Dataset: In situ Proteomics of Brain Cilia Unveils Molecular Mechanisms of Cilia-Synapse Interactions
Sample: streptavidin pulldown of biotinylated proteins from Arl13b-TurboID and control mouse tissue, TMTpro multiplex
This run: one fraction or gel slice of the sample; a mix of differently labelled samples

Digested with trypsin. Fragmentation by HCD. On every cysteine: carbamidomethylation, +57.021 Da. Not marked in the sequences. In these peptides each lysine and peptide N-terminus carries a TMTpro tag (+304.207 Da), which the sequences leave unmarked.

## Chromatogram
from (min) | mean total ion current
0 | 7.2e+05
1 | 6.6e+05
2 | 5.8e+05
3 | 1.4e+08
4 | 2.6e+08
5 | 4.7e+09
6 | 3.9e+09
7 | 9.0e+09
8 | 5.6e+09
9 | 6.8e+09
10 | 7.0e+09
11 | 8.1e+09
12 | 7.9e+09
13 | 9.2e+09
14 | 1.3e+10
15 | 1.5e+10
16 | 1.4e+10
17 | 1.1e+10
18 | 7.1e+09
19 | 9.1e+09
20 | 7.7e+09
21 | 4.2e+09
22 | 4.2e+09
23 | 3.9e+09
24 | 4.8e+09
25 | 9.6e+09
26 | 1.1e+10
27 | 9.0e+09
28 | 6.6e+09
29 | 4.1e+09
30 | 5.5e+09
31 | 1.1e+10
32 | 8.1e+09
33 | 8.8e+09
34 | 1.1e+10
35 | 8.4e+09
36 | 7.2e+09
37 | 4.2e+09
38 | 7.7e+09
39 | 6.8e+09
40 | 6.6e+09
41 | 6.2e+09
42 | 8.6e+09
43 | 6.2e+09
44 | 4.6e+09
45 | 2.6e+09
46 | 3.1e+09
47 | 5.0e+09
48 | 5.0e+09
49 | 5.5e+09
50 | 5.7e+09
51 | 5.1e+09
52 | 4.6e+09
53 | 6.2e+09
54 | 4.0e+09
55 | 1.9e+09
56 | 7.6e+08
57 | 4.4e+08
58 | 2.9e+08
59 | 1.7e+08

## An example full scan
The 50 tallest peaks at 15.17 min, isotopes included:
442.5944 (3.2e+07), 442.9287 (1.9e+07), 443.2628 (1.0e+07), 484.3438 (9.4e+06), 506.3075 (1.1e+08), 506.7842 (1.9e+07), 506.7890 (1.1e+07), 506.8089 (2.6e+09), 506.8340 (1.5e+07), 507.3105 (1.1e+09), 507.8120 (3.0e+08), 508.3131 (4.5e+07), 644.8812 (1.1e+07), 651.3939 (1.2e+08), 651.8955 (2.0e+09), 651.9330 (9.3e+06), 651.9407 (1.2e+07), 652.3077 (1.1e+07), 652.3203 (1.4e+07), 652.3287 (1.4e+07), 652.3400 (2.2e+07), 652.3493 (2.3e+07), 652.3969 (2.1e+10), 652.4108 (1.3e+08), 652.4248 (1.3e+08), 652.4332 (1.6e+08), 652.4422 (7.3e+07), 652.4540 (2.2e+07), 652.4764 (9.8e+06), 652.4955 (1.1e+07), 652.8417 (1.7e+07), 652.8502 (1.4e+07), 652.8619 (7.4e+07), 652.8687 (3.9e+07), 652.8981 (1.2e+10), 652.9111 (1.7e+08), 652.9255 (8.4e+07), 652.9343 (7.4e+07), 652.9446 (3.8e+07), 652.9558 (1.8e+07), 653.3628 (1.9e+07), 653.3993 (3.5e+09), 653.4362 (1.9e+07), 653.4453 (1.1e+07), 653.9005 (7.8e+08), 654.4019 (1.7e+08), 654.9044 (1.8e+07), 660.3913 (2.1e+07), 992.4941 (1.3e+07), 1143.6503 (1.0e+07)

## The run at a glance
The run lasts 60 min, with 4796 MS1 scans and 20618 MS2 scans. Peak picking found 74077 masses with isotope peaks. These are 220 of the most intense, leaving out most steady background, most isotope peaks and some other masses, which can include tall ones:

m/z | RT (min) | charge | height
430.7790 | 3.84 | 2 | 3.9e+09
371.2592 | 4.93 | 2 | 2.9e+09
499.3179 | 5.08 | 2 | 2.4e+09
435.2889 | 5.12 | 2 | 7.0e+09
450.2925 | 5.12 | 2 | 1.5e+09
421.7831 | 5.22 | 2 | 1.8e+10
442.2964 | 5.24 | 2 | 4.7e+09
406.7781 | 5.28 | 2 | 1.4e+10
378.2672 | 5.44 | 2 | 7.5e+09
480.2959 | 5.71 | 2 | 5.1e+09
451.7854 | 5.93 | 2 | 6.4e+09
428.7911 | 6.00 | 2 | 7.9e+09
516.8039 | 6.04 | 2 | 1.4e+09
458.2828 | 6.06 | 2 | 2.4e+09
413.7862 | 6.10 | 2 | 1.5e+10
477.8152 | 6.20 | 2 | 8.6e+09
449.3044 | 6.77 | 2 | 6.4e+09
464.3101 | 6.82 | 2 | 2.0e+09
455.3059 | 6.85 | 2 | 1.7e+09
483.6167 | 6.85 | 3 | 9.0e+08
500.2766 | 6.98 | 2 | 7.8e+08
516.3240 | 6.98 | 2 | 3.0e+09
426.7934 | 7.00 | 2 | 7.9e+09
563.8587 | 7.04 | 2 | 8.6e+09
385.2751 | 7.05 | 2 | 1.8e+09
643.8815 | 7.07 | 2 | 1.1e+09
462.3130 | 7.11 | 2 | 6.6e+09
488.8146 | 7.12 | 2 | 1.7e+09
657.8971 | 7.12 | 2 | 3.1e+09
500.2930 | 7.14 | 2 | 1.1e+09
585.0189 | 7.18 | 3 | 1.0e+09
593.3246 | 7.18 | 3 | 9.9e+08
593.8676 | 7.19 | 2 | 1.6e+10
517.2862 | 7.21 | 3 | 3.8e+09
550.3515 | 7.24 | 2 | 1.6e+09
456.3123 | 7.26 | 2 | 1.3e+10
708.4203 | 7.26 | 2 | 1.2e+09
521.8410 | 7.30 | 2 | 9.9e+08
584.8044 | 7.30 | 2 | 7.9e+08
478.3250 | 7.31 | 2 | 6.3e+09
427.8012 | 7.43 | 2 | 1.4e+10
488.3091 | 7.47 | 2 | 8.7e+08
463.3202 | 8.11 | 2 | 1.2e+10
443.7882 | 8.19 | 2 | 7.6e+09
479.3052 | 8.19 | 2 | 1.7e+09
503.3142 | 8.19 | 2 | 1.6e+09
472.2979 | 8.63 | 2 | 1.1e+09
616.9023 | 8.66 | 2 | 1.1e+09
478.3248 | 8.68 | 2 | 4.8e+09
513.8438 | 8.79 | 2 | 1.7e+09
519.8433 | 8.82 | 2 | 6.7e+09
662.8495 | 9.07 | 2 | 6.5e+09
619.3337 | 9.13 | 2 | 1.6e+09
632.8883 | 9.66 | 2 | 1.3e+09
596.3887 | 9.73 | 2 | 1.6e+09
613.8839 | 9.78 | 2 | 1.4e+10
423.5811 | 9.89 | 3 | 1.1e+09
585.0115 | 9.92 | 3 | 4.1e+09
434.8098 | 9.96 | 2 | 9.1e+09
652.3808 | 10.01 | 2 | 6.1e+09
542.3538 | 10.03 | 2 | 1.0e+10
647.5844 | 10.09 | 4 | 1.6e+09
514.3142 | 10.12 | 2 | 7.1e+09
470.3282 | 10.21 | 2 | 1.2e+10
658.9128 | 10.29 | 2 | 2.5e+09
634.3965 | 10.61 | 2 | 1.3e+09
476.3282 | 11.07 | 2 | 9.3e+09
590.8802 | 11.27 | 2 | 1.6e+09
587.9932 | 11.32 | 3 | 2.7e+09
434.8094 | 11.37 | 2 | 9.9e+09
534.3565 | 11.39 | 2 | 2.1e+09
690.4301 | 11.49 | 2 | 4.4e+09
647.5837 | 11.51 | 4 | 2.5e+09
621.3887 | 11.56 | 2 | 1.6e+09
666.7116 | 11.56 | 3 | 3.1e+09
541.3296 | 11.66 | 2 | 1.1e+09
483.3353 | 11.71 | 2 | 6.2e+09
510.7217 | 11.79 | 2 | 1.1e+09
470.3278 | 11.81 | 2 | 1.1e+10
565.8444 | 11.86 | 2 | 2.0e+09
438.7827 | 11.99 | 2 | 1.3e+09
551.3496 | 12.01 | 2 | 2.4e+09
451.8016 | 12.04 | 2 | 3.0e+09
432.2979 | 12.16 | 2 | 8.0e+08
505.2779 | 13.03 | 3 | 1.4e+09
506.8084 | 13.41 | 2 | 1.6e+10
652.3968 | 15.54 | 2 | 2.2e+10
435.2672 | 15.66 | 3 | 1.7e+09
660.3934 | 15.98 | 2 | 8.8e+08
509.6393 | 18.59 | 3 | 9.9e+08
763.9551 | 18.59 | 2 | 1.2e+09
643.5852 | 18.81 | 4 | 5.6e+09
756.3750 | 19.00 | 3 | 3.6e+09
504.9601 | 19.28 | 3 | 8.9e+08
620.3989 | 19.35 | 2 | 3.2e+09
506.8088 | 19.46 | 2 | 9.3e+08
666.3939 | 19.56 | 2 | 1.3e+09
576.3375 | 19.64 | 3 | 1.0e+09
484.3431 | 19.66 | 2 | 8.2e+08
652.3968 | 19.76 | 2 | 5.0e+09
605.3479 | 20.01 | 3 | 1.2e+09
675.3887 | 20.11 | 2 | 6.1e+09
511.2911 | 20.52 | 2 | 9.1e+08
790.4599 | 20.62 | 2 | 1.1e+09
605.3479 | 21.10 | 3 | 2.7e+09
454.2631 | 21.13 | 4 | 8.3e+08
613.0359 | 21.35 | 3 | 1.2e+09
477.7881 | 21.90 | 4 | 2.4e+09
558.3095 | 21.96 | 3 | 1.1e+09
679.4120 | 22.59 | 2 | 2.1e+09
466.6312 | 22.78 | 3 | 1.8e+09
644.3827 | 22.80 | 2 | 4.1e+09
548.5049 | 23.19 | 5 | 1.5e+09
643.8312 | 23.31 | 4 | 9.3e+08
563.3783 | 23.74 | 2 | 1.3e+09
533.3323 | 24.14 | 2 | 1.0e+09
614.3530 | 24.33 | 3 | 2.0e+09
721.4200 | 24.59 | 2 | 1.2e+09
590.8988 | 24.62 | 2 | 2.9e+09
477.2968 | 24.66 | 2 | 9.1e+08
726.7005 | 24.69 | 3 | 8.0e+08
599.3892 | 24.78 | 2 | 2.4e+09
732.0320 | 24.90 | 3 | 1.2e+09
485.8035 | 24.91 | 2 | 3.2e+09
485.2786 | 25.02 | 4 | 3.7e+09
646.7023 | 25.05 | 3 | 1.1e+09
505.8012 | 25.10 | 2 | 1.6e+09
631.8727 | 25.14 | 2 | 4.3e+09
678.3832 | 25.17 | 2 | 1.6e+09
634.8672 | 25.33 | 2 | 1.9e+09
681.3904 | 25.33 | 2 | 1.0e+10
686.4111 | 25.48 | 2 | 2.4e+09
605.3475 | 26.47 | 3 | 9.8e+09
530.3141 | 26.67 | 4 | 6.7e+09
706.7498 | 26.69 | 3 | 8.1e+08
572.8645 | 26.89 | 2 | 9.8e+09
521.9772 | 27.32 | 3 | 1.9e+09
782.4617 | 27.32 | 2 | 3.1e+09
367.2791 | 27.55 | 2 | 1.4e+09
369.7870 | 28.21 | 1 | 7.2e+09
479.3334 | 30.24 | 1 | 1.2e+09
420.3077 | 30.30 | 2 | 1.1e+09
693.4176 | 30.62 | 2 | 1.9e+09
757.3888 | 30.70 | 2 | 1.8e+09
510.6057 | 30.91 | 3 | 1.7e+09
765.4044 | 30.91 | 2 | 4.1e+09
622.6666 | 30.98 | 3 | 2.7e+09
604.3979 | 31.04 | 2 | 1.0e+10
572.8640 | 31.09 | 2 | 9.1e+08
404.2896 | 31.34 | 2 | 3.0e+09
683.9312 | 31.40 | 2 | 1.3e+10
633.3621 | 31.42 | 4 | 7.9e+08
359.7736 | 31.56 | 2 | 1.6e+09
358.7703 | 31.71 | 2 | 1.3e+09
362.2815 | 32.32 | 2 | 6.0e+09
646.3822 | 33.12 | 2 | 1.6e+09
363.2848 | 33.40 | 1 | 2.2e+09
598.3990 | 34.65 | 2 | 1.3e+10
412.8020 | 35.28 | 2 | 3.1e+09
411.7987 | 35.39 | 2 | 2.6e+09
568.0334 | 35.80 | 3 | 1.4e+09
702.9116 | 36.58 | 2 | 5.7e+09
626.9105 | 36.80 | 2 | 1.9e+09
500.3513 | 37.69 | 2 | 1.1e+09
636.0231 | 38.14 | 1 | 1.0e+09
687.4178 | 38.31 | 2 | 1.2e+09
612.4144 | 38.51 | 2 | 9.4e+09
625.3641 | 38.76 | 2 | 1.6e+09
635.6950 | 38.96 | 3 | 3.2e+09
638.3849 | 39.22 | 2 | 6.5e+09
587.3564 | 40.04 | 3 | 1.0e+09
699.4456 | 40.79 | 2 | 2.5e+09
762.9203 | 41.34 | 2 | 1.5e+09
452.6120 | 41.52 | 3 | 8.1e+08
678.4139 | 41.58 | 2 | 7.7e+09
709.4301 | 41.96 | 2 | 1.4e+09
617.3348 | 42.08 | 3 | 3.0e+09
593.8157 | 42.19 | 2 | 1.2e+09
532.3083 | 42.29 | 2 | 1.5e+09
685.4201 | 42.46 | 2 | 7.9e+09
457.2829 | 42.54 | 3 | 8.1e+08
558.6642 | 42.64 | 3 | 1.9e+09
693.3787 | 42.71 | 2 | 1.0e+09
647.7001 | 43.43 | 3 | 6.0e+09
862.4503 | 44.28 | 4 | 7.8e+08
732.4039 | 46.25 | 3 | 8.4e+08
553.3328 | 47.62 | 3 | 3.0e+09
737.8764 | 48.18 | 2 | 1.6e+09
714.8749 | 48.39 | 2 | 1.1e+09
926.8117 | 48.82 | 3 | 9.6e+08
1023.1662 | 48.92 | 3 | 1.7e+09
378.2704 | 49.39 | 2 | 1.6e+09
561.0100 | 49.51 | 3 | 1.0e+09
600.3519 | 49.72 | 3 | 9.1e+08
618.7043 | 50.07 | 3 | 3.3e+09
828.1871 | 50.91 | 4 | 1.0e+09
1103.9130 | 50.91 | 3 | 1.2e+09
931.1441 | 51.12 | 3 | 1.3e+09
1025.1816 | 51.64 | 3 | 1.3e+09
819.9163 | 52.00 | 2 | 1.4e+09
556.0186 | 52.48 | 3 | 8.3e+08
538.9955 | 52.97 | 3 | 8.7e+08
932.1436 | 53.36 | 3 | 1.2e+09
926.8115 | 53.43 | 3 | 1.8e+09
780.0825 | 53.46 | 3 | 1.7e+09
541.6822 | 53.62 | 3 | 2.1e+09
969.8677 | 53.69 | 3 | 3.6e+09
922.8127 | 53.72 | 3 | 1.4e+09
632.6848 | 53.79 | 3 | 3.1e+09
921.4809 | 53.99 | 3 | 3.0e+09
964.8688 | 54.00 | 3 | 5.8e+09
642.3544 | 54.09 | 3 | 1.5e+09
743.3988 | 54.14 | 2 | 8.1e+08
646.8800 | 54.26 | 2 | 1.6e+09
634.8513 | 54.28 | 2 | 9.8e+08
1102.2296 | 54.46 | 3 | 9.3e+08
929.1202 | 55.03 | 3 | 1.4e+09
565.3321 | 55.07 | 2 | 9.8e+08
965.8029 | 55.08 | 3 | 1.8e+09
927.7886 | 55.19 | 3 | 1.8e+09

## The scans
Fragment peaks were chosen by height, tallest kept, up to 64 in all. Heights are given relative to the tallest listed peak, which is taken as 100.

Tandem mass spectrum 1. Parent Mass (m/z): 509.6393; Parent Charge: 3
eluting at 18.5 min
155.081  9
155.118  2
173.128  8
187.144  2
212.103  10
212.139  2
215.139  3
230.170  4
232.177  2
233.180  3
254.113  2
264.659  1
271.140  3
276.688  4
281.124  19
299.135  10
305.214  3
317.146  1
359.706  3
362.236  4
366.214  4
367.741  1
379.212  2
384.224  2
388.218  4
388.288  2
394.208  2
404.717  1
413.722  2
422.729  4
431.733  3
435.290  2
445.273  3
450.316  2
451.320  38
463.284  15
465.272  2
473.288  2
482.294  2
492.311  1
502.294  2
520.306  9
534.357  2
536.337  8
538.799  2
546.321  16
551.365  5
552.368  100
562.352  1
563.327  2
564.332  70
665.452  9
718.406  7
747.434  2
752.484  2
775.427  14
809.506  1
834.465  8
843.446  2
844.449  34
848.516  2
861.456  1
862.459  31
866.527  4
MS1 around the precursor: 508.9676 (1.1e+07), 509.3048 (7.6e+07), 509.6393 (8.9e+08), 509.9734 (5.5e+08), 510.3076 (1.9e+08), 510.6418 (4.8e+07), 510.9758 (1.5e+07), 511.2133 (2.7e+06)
Best candidate: AGDLNSITK
How sure: confident, 98%
Annotated peaks:
* 187.144 = int(IT-CO)
* 215.139 = int(IT)
* 276.688 = y2++
* 305.214 = cleaved tag
* 367.741 = y4-H2O++
* 451.320 = y1+
* 520.306 = a3+
* 534.357 = y2-H2O+
* 552.368 = y2+
* 665.452 = y3+
* 747.434 = a5+
* 752.484 = y4+
* 775.427 = b5+
* 834.465 = a6+
* 844.449 = b6-H2O+
* 848.516 = y5-H2O+
* 862.459 = b6+
* 866.527 = y5+

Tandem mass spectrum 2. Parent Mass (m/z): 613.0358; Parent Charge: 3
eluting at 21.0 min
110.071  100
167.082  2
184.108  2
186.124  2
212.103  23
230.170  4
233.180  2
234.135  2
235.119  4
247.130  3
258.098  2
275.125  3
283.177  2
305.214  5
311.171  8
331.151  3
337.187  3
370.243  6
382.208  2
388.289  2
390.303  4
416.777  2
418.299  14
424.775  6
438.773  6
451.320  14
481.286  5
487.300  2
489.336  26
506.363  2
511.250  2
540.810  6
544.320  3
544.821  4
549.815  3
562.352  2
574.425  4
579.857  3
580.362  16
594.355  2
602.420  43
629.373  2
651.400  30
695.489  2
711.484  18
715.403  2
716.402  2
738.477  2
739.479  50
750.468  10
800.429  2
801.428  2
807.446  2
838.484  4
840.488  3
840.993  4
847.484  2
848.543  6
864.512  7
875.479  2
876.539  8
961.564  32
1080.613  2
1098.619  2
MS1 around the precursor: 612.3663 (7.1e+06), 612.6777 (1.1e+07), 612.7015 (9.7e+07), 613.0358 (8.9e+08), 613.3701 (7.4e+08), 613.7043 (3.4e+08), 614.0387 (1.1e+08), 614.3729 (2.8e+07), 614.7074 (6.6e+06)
Best candidate: IAIHHPNVAEK
How sure: confident, 99%
Annotated peaks:
* 110.071 = H immonium
* 184.108 = int(PN-CO)
* 212.103 = int(PN)
* 235.119 = int(HP)
* 247.130 = int(HH-CO)
* 275.125 = int(HH)
* 305.214 = cleaved tag
* 311.171 = int(PNV)
* 370.243 = b4++
* 382.208 = int(PNVA)
* 390.303 = a1+
* 418.299 = b1+
* 438.773 = b5++
* 451.320 = y1+
* 481.286 = y6++
* 487.300 = b6++
* 489.336 = b2+
* 511.250 = int(PNVAE)
* 540.810 = y7-H2O++
* 544.320 = b7++
* 544.821 = b7++ isotope
* 549.815 = y7++
* 562.352 = y2-H2O+
* 574.425 = a3+
* 580.362 = y2+
* 602.420 = b3+
* 629.373 = b9++
* 651.400 = y3+
* 711.484 = a4+
* 739.479 = b4+
* 750.468 = y4+
* 847.484 = y5-NH3+
* 848.543 = a5+
* 864.512 = y5+
* 876.539 = b5+
* 961.564 = y6+
* 1080.613 = y7-H2O+
* 1098.619 = y7+

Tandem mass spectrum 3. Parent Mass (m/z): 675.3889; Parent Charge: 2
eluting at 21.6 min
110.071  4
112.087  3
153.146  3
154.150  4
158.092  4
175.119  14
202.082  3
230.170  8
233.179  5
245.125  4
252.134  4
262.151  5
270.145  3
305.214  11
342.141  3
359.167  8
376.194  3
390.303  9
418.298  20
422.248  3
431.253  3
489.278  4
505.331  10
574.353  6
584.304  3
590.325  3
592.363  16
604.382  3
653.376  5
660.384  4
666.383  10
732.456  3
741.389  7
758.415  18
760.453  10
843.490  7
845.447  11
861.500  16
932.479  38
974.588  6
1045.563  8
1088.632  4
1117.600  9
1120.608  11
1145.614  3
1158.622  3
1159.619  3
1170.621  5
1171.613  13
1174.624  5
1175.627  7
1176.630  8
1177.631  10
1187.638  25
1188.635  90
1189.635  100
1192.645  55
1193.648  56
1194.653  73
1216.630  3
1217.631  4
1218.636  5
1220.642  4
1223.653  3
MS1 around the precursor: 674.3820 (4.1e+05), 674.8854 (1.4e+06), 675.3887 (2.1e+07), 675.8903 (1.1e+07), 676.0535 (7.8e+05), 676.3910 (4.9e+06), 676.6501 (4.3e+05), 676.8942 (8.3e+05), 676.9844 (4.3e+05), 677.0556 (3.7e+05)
Best candidate: LSSPATLNSR
How sure: confident, 99%
Annotated peaks:
* 112.087 = R-NH3 immonium
* 158.092 = y1-NH3+
* 175.119 = y1+
* 245.125 = y2-NH3+
* 252.134 = int(PAT-H2O)
* 262.151 = y2+
* 270.145 = int(PAT)
* 305.214 = cleaved tag
* 359.167 = y3-NH3+
* 376.194 = y3+
* 390.303 = a1+
* 418.298 = b1+
* 489.278 = y4+
* 505.331 = b2+
* 574.353 = b3-H2O+
* 584.304 = int(PATLNS)
* 590.325 = y5+
* 592.363 = b3+
* 666.383 = prec-H2O++
* 732.456 = a5+
* 741.389 = y7-NH3+
* 758.415 = y7+
* 760.453 = b5+
* 843.490 = b6-H2O+
* 845.447 = y8+
* 861.500 = b6+
* 932.479 = y9+
* 974.588 = b7+
* 1088.632 = b8+
* 1158.622 = b9-NH3+
* 1159.619 = b9-NH3+ isotope

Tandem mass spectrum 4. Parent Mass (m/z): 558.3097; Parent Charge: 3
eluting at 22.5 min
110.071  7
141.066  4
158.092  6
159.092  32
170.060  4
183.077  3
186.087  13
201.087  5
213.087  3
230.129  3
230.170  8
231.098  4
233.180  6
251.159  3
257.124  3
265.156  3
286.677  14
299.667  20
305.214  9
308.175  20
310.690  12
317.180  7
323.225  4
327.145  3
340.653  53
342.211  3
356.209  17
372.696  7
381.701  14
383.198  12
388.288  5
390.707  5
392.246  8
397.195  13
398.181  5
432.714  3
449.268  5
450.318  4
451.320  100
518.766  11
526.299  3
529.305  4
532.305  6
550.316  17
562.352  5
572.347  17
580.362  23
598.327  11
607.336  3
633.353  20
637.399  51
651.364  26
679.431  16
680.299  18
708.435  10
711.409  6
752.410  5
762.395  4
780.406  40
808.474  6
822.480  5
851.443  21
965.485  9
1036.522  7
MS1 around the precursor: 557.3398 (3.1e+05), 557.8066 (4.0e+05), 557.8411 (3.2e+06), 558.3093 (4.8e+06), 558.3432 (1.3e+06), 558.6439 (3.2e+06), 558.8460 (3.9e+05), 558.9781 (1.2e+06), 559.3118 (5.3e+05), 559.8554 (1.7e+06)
Best candidate: SGTTEANAWK
How sure: confident, 99%
Annotated peaks:
* 158.092 = int(AN-CO)
* 159.092 = W immonium
* 183.077 = int(EA-H2O)
* 186.087 = int(AN)
* 201.087 = int(EA)
* 213.087 = int(TE-H2O)
* 231.098 = int(TE)
* 257.124 = int(ANA)
* 305.214 = cleaved tag
* 310.690 = y2-NH3++
* 392.246 = b1+
* 449.268 = b2+
* 451.320 = y1+
* 532.305 = b3-H2O+
* 550.316 = b3+
* 633.353 = b4-H2O+
* 637.399 = y2+
* 651.364 = b4+
* 708.435 = y3+
* 752.410 = a5+
* 762.395 = b5-H2O+
* 780.406 = b5+
* 822.480 = y4+
* 851.443 = b6+
* 965.485 = b7+
* 1036.522 = b8+

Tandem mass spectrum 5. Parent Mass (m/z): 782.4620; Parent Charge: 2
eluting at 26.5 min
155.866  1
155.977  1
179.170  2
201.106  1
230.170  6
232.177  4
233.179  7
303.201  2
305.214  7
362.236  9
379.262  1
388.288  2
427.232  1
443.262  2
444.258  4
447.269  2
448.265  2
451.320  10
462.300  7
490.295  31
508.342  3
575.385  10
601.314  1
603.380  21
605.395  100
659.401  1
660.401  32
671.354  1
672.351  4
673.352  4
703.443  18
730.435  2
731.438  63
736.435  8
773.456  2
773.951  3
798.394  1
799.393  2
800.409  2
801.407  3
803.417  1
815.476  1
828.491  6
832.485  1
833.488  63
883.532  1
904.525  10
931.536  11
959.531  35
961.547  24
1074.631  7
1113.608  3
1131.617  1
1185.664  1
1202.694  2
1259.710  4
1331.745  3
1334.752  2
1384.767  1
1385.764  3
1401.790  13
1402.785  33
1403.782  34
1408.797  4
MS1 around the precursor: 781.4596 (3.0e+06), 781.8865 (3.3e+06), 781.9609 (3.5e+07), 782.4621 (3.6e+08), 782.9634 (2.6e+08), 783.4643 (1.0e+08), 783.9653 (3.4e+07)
Best candidate: GQIGAPMPGK
How sure: confident, 99%
Annotated peaks:
* 305.214 = cleaved tag
* 362.236 = b1+
* 444.258 = y6-NH3++
* 451.320 = y1+
* 462.300 = a2+
* 490.295 = b2+
* 508.342 = y2+
* 575.385 = a3+
* 603.380 = b3+
* 605.395 = y3+
* 660.401 = b4+
* 703.443 = a5+
* 731.438 = b5+
* 736.435 = y4+
* 773.456 = prec-H2O++
* 773.951 = prec-NH3++
* 828.491 = b6+
* 833.488 = y5+
* 904.525 = y6+
* 931.536 = a7+
* 959.531 = b7+
* 961.547 = y7+
* 1074.631 = y8+
* 1113.608 = b9+
* 1185.664 = y9-NH3+
* 1202.694 = y9+

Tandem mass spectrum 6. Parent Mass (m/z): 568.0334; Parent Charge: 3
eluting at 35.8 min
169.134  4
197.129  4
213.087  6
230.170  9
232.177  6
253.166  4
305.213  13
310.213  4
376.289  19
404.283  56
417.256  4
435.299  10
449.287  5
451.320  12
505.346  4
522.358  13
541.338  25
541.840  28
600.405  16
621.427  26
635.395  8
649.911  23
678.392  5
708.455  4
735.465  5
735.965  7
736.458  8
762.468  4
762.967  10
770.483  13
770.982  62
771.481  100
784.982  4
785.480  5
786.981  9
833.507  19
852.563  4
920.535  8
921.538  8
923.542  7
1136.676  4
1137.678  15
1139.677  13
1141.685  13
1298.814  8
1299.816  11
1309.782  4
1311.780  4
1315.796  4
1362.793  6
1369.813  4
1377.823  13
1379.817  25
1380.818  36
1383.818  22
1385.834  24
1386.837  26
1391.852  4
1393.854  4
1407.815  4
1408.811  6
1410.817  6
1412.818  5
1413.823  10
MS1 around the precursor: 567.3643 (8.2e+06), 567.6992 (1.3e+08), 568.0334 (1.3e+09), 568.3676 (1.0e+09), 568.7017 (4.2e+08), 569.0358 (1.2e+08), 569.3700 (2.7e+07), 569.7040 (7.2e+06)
Best candidate: VPVIRPDVAK
How sure: confident, 99%
Annotated peaks:
* 253.166 = y2-NH3++
* 305.213 = cleaved tag
* 310.213 = int(PVI)
* 376.289 = a1+
* 404.283 = b1+
* 417.256 = y5++
* 435.299 = b5++
* 451.320 = y1+
* 522.358 = y2+
* 541.338 = b7++
* 541.840 = b7++ isotope
* 600.405 = b3+
* 621.427 = y3+
* 649.911 = y9++
* 678.392 = int(PVIRPD)
* 736.458 = y4+
* 833.507 = y5+
* 852.563 = b5-NH3+
* 1298.814 = y9+
* 1299.816 = y9+ isotope

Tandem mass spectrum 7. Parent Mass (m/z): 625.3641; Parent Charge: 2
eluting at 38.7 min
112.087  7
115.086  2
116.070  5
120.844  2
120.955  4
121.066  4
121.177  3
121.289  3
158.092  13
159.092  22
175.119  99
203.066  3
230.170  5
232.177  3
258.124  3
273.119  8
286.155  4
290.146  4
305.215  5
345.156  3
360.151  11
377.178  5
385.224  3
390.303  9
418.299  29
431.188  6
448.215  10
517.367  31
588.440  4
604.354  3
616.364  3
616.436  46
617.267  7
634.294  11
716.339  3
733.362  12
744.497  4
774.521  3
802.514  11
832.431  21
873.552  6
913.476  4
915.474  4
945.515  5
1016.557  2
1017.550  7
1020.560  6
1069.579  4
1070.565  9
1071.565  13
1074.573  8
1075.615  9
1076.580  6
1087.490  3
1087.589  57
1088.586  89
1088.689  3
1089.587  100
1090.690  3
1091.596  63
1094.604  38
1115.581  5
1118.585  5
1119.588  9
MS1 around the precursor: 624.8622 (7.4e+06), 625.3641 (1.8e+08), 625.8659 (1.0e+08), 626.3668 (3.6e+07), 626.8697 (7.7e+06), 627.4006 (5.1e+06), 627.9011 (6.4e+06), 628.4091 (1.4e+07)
Best candidate: LVVWASDR
How sure: confident, 99%
Annotated peaks:
* 112.087 = R-NH3 immonium
* 158.092 = y1-NH3+
* 159.092 = W immonium
* 175.119 = y1+
* 203.066 = int(SD)
* 258.124 = int(WA)
* 273.119 = y2-NH3+
* 286.155 = int(VW)
* 290.146 = y2+
* 305.215 = cleaved tag
* 345.156 = int(WAS)
* 360.151 = y3-NH3+
* 377.178 = y3+
* 385.224 = int(VVW)
* 390.303 = a1+
* 418.299 = b1+
* 431.188 = y4-NH3+
* 448.215 = y4+
* 517.367 = b2+
* 588.440 = a3+
* 616.364 = prec-H2O++
* 616.436 = b3+
* 617.267 = y5-NH3+
* 634.294 = y5+
* 716.339 = y6-NH3+
* 733.362 = y6+
* 774.521 = a4+
* 802.514 = b4+
* 832.431 = y7+
* 873.552 = b5+
* 1075.615 = b7+

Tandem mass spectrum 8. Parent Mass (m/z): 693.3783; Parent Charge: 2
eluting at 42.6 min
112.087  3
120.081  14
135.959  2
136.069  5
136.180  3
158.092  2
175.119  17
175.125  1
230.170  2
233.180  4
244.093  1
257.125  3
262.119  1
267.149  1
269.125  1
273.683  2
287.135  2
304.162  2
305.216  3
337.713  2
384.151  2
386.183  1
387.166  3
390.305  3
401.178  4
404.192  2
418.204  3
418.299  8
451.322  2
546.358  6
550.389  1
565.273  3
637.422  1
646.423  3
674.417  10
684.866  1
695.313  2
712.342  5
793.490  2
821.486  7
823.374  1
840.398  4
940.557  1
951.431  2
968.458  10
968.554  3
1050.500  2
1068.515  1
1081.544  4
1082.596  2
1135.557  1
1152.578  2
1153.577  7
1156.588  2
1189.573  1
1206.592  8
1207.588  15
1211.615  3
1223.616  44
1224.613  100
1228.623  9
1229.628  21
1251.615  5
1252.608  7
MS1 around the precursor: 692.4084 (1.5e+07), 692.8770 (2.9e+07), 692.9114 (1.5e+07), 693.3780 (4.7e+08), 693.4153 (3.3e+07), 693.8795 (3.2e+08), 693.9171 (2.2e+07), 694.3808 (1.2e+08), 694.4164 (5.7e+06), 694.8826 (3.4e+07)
Best candidate: LQQFFNER
How sure: confident, 99%
Annotated peaks:
* 112.087 = R-NH3 immonium
* 120.081 = F immonium
* 158.092 = y1-NH3+
* 175.119 = y1+
* 287.135 = y2-NH3+
* 304.162 = y2+
* 305.216 = cleaved tag
* 390.305 = a1+
* 401.178 = y3-NH3+
* 404.192 = int(QQF)
* 418.204 = y3+
* 418.299 = b1+
* 546.358 = b2+
* 565.273 = y4+
* 646.423 = a3+
* 674.417 = b3+
* 684.866 = prec-NH3++
* 695.313 = y5-NH3+
* 712.342 = y5+
* 793.490 = a4+
* 821.486 = b4+
* 823.374 = y6-NH3+
* 840.398 = y6+
* 940.557 = a5+
* 951.431 = y7-NH3+
* 968.458 = y7+
* 968.554 = b5+
* 1082.596 = b6+

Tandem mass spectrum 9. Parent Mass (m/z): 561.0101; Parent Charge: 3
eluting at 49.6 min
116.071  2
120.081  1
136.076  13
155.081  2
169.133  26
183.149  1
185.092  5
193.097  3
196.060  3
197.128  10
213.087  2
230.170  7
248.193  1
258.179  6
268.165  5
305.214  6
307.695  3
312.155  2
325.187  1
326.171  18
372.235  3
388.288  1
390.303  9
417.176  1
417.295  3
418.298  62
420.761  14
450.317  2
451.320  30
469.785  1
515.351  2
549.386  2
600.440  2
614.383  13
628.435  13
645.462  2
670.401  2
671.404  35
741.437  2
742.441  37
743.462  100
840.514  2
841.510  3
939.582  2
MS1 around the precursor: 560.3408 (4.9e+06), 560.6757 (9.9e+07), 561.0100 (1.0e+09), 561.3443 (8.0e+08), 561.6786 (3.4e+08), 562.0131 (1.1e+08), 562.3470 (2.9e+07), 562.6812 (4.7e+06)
Best candidate: IPLDPVAGYK
How sure: confident, 99%
Annotated peaks:
* 136.076 = Y immonium
* 169.133 = int(PV-CO)
* 185.092 = int(DP-CO)
* 197.128 = int(PV)
* 213.087 = int(DP)
* 268.165 = int(PVA)
* 305.214 = cleaved tag
* 307.695 = y2++
* 312.155 = int(DPV)
* 325.187 = int(PVAG)
* 326.171 = int(PLD)
* 390.303 = a1+
* 418.298 = b1+
* 451.320 = y1+
* 469.785 = y6++
* 515.351 = b2+
* 600.440 = a3+
* 614.383 = y2+
* 628.435 = b3+
* 671.404 = y3+
* 742.441 = y4+
* 743.462 = b4+
* 840.514 = b5+
* 841.510 = y5+
* 939.582 = b6+

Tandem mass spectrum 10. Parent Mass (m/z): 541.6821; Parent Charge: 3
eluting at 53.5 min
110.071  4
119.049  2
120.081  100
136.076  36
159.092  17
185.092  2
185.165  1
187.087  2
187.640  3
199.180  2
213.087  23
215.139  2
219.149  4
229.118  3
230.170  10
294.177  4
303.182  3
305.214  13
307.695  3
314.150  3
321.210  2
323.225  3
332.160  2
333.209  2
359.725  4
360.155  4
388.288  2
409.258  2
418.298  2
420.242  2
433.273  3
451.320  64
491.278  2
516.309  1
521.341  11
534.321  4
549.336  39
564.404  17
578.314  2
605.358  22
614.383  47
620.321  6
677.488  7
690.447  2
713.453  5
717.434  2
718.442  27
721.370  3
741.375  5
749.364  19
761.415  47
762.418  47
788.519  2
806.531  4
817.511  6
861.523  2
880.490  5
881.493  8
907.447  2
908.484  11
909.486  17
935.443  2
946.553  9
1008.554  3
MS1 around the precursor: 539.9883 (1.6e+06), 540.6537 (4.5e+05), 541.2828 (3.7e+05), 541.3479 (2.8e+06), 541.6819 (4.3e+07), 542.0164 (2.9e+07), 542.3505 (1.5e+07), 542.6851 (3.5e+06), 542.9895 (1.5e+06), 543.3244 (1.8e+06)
Best candidate: QTALVELLK
How sure: confident, 99%
Annotated peaks:
* 305.214 = cleaved tag
* 433.273 = b1+
* 451.320 = y1+
* 516.309 = b2-H2O+
* 534.321 = b2+
* 564.404 = y2+
* 605.358 = b3+
* 677.488 = y3+
* 690.447 = a4+
* 718.442 = b4+
* 788.519 = y4-H2O+
* 806.531 = y4+
* 817.511 = b5+
* 946.553 = b6+

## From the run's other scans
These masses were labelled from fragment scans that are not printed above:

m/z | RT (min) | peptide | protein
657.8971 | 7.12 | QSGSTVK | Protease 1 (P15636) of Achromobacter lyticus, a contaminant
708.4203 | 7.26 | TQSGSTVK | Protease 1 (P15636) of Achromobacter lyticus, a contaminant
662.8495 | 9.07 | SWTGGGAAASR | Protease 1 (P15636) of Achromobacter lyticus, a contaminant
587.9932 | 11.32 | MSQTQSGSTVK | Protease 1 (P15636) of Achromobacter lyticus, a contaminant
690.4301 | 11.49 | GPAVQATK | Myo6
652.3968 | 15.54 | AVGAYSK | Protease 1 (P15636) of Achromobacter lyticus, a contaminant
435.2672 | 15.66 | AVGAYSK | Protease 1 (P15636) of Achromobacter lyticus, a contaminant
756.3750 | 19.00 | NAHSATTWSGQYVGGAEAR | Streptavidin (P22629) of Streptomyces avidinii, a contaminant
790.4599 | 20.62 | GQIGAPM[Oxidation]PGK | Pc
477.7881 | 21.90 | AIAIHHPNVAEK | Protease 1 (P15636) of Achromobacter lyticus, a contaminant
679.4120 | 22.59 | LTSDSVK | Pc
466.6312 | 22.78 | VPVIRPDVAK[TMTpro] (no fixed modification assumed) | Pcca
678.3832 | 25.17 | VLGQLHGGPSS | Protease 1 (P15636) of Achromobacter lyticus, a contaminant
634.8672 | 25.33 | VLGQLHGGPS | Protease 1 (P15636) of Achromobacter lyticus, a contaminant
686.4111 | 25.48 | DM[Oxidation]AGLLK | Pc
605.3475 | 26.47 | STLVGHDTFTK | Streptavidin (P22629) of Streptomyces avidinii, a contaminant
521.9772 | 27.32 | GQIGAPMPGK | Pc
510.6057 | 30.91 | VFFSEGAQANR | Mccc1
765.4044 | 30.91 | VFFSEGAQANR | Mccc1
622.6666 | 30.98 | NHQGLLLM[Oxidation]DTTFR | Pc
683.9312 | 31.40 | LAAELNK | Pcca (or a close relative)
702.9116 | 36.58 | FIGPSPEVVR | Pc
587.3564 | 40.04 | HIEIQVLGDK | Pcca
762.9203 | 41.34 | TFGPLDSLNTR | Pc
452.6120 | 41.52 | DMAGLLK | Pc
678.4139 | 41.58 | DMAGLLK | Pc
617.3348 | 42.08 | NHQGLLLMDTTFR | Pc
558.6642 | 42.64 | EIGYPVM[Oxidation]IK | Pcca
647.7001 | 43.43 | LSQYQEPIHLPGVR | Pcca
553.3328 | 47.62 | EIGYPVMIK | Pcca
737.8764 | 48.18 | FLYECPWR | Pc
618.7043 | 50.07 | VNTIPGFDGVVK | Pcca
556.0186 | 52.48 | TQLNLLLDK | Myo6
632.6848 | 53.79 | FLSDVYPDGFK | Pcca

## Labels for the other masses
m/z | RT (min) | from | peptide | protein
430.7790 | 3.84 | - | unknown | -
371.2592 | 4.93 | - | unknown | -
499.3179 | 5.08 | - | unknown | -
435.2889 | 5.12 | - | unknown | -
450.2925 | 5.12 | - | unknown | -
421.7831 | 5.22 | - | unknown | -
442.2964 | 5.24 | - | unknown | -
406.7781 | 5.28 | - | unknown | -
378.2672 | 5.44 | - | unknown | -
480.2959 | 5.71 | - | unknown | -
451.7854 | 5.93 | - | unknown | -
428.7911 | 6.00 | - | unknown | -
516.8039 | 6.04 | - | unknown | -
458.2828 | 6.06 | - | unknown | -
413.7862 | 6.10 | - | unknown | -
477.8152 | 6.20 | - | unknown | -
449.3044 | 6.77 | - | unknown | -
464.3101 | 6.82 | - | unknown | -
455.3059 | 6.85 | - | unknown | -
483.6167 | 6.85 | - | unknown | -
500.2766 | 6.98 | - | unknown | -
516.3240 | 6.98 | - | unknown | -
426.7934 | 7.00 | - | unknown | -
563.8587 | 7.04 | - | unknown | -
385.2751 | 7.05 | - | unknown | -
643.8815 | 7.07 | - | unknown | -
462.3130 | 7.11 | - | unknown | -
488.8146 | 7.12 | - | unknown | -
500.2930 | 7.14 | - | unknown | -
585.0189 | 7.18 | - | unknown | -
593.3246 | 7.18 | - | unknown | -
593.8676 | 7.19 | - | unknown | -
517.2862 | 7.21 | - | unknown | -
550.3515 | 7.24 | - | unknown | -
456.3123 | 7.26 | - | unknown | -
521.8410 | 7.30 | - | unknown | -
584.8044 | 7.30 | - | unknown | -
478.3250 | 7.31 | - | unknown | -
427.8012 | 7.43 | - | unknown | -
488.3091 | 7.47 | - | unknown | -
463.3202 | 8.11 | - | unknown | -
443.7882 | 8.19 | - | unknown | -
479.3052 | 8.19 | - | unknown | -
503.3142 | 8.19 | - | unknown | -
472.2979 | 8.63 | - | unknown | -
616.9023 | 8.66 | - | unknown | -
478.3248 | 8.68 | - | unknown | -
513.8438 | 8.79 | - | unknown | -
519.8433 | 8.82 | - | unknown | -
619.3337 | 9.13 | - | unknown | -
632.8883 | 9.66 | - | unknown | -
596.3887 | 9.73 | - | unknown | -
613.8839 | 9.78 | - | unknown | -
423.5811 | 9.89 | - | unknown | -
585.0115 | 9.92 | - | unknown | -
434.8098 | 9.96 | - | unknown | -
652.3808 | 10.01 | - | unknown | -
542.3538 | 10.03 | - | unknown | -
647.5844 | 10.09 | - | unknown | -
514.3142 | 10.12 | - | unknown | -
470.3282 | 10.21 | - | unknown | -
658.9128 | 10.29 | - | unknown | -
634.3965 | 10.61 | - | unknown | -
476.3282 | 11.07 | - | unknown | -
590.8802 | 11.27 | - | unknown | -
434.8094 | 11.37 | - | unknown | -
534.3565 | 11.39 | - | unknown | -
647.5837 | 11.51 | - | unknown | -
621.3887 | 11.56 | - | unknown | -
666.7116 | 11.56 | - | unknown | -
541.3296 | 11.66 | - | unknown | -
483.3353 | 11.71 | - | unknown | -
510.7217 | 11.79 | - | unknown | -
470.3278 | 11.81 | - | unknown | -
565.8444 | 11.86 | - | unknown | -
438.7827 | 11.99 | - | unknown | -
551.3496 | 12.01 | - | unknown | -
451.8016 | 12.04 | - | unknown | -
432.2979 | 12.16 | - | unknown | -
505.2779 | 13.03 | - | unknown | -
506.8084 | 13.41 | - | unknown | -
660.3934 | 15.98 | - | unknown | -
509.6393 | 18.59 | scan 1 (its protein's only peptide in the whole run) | AGDLNSITK | Akap6 (rests on one peptide)
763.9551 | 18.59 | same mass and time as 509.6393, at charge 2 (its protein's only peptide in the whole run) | AGDLNSITK | Akap6 (rests on one peptide)
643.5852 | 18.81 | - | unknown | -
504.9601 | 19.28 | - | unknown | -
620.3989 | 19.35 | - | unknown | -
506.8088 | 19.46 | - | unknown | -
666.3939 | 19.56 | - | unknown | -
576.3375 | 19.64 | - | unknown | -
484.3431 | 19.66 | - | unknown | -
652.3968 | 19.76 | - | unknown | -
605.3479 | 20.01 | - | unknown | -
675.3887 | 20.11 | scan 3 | LSSPATLNSR | Trypsin (P00761) of Sus scrofa, a contaminant
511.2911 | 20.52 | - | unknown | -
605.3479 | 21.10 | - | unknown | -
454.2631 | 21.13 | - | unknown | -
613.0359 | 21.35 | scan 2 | IAIHHPNVAEK | Protease 1 (P15636) of Achromobacter lyticus, a contaminant
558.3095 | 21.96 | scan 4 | SGTTEANAWK | Streptavidin (P22629) of Streptomyces avidinii, a contaminant
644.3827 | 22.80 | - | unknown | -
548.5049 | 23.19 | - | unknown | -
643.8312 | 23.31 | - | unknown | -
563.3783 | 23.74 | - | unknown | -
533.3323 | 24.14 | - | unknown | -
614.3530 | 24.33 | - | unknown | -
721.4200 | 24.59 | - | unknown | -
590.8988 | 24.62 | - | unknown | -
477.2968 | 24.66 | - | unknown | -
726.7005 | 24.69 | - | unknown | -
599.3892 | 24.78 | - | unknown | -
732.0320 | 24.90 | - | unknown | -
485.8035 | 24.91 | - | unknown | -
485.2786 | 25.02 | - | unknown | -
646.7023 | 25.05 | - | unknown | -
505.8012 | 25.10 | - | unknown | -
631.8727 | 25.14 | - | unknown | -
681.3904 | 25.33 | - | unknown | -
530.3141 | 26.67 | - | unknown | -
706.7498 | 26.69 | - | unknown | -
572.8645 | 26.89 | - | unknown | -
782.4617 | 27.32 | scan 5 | GQIGAPMPGK | Pc
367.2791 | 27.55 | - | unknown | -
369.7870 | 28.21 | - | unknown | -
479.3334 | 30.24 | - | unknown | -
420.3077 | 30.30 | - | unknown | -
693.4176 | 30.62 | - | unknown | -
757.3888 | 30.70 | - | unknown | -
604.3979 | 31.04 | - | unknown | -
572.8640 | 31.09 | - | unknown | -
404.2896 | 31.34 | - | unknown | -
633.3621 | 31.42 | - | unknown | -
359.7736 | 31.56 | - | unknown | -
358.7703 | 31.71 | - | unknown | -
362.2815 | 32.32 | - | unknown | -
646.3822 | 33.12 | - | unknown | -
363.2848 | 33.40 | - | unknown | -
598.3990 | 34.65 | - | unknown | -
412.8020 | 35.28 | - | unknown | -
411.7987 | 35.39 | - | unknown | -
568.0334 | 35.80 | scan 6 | VPVIRPDVAK | Pcca
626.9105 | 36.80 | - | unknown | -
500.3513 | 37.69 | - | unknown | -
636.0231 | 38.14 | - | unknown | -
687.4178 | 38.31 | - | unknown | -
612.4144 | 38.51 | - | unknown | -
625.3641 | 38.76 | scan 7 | LVVWASDR | Mccc1
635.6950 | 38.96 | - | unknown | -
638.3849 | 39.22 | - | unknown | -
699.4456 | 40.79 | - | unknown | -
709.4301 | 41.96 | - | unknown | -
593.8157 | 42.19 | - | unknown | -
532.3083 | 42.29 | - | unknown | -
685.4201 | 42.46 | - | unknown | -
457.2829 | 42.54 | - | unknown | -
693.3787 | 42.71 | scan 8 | LQQFFNER | Myo6
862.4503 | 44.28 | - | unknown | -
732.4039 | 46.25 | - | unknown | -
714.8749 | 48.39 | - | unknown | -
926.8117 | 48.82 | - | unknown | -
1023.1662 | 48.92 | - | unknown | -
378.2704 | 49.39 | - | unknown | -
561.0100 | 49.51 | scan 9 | IPLDPVAGYK | AHSG of Bos taurus, a contaminant
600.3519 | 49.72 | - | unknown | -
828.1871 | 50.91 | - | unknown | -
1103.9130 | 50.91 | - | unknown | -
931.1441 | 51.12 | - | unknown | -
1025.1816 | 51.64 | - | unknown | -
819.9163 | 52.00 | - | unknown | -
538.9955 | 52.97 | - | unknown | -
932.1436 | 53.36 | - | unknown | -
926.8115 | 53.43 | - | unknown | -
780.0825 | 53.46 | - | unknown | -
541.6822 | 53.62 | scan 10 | QTALVELLK | ALB of Bos taurus, a contaminant
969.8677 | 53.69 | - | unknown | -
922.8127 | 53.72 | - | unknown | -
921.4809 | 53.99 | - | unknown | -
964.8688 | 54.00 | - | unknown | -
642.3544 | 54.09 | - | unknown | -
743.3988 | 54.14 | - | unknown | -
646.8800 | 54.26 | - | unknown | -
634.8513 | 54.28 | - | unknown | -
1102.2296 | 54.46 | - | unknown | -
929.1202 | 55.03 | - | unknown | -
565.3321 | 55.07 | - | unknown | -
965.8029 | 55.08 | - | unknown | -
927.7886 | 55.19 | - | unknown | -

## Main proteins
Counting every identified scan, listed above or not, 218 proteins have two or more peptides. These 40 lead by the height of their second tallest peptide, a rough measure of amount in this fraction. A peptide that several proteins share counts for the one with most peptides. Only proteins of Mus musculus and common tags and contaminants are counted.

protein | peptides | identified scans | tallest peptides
Protease 1 (P15636, Achromobacter lyticus), a common contaminant | 34 | 119 | 2.2e+10 6.5e+09 3.1e+09
Propionyl-CoA carboxylase alpha chain, mitochondrial (Pcca, Q91ZA3) | 64 | 168 | 1.3e+10 6.0e+09 3.9e+09
Pyruvate carboxylase, mitochondrial (Pc, Q05920) | 101 | 189 | 7.7e+09 5.7e+09 3.1e+09
Streptavidin (P22629, Streptomyces avidinii), a common contaminant | 36 | 209 | 9.8e+09 3.6e+09 1.1e+09
Methylcrotonoyl-CoA carboxylase subunit alpha, mitochondrial (Mccc1, Q99MR8) | 31 | 44 | 4.1e+09 1.6e+09 4.6e+08
Unconventional myosin-VI (Myo6, Q64331) | 37 | 63 | 4.4e+09 1.0e+09 8.3e+08
Albumin (ALB, P02769, Bos taurus), a common contaminant | 36 | 55 | 2.1e+09 6.9e+08 6.6e+08
Trypsin (P00761, Sus scrofa), a common contaminant | 15 | 31 | 6.1e+09 6.6e+08 5.3e+08
Keratin, type II cytoskeletal 1 (KRT1, P04264, Homo sapiens), a common contaminant | 18 | 22 | 4.3e+08 3.8e+08 1.7e+08
Acetyl-CoA carboxylase 1 (Acaca, Q5SWU9) | 32 | 36 | 3.5e+08 3.3e+08 1.6e+08
Keratin, type I cytoskeletal 9 (KRT9, P35527, Homo sapiens), a common contaminant | 10 | 14 | 4.5e+08 3.1e+08 1.3e+08
Alpha-2-HS-glycoprotein (AHSG, P12763, Bos taurus), a common contaminant | 10 | 13 | 1.0e+09 3.0e+08 2.1e+08
Collagen alpha-1(I) chain (Col1a1, P11087) | 18 | 39 | 1.3e+08 1.2e+08 1.2e+08
Neural cell adhesion molecule 1 (Ncam1, P13595) | 10 | 12 | 2.1e+08 1.2e+08 5.4e+07
Glyceraldehyde-3-phosphate dehydrogenase (Gapdh, P16858) | 11 | 13 | 2.1e+08 1.1e+08 1.7e+07
Tubulin alpha-1B chain (Tuba1b, P05213) (or a close relative) | 6 | 7 | 1.1e+08 9.6e+07 5.9e+07
ATP synthase F(1) complex subunit alpha, mitochondrial (Atp5f1a, Q03265) | 5 | 5 | 2.6e+08 8.6e+07 2.4e+07
Collagen alpha-2(I) chain (Col1a2, Q01149) | 12 | 16 | 1.3e+08 8.2e+07 6.1e+07
Alpha-1-antiproteinase (SERPINA1, P34955, Bos taurus), a common contaminant | 6 | 8 | 4.8e+08 8.2e+07 4.1e+07
Keratin, type II cytoskeletal 5 (KRT5, P13647, Homo sapiens), a common contaminant | 5 | 5 | 1.0e+08 7.4e+07 6.6e+07
Collagen alpha-1(III) chain (Col3a1, P08121) | 11 | 21 | 9.4e+07 7.2e+07 5.8e+07
AHNAK nucleoprotein (Ahnak, E9Q616) | 15 | 19 | 1.2e+08 7.0e+07 4.2e+07
Serotransferrin (TF, Q29443, Bos taurus), a common contaminant | 12 | 12 | 5.1e+08 6.4e+07 2.8e+07
Actin, cytoplasmic 2 (Actg1, P63260) | 6 | 8 | 1.1e+08 5.8e+07 5.2e+06
Acyl-coenzyme A synthetase ACSM2, mitochondrial (Acsm2, Q8K0L3) | 8 | 8 | 6.1e+07 4.9e+07 3.3e+07
Argininosuccinate synthase (Ass1, P16460) | 3 | 4 | 7.7e+07 4.7e+07 1.1e+07
Albumin (Alb, P07724) | 3 | 3 | 7.9e+07 4.3e+07 1.3e+07
Peroxisomal bifunctional enzyme (Ehhadh, Q9DBM2) | 10 | 10 | 8.1e+07 4.2e+07 2.6e+07
Malate dehydrogenase, cytoplasmic (Mdh1, P14152) | 5 | 6 | 7.2e+07 3.9e+07 9.9e+06
Vitamin D-binding protein (GC, Q3MHN5, Bos taurus), a common contaminant | 3 | 3 | 4.1e+07 3.8e+07 1.7e+06
Alpha-2-macroglobulin (A2M, Q7SIH1, Bos taurus), a common contaminant | 9 | 10 | 4.6e+07 3.7e+07 3.7e+07
T-complex protein 1 subunit theta (Cct8, P42932) | 5 | 5 | 5.1e+07 3.4e+07 3.0e+07
Ubiquitin-ribosomal protein eS31 fusion protein (Rps27a, P62983) (or a close relative) | 2 | 2 | 3.7e+07 3.4e+07
Carbonyl reductase [NADPH] 1 (Cbr1, P48758) | 2 | 2 | 4.5e+07 3.3e+07
Hemoglobin subunit alpha (Hba, P01942) | 3 | 4 | 4.6e+07 3.0e+07 2.7e+06
Aminoacylase-1 (Acy1, Q99JW2) | 3 | 3 | 3.1e+07 2.9e+07 1.0e+07
Elongation factor 1-alpha 1 (Eef1a1, P10126) | 5 | 7 | 2.4e+08 2.8e+07 1.9e+07
Peroxisomal acyl-coenzyme A oxidase 1 (Acox1, Q9R0H0) | 4 | 4 | 1.0e+08 2.8e+07 9.1e+06
Heat shock cognate 71 kDa protein (Hspa8, P63017) | 5 | 5 | 3.0e+07 2.5e+07 1.7e+07
Small ribosomal subunit protein eS1 (Rps3a, P97351) | 3 | 3 | 3.7e+07 2.5e+07 1.9e+06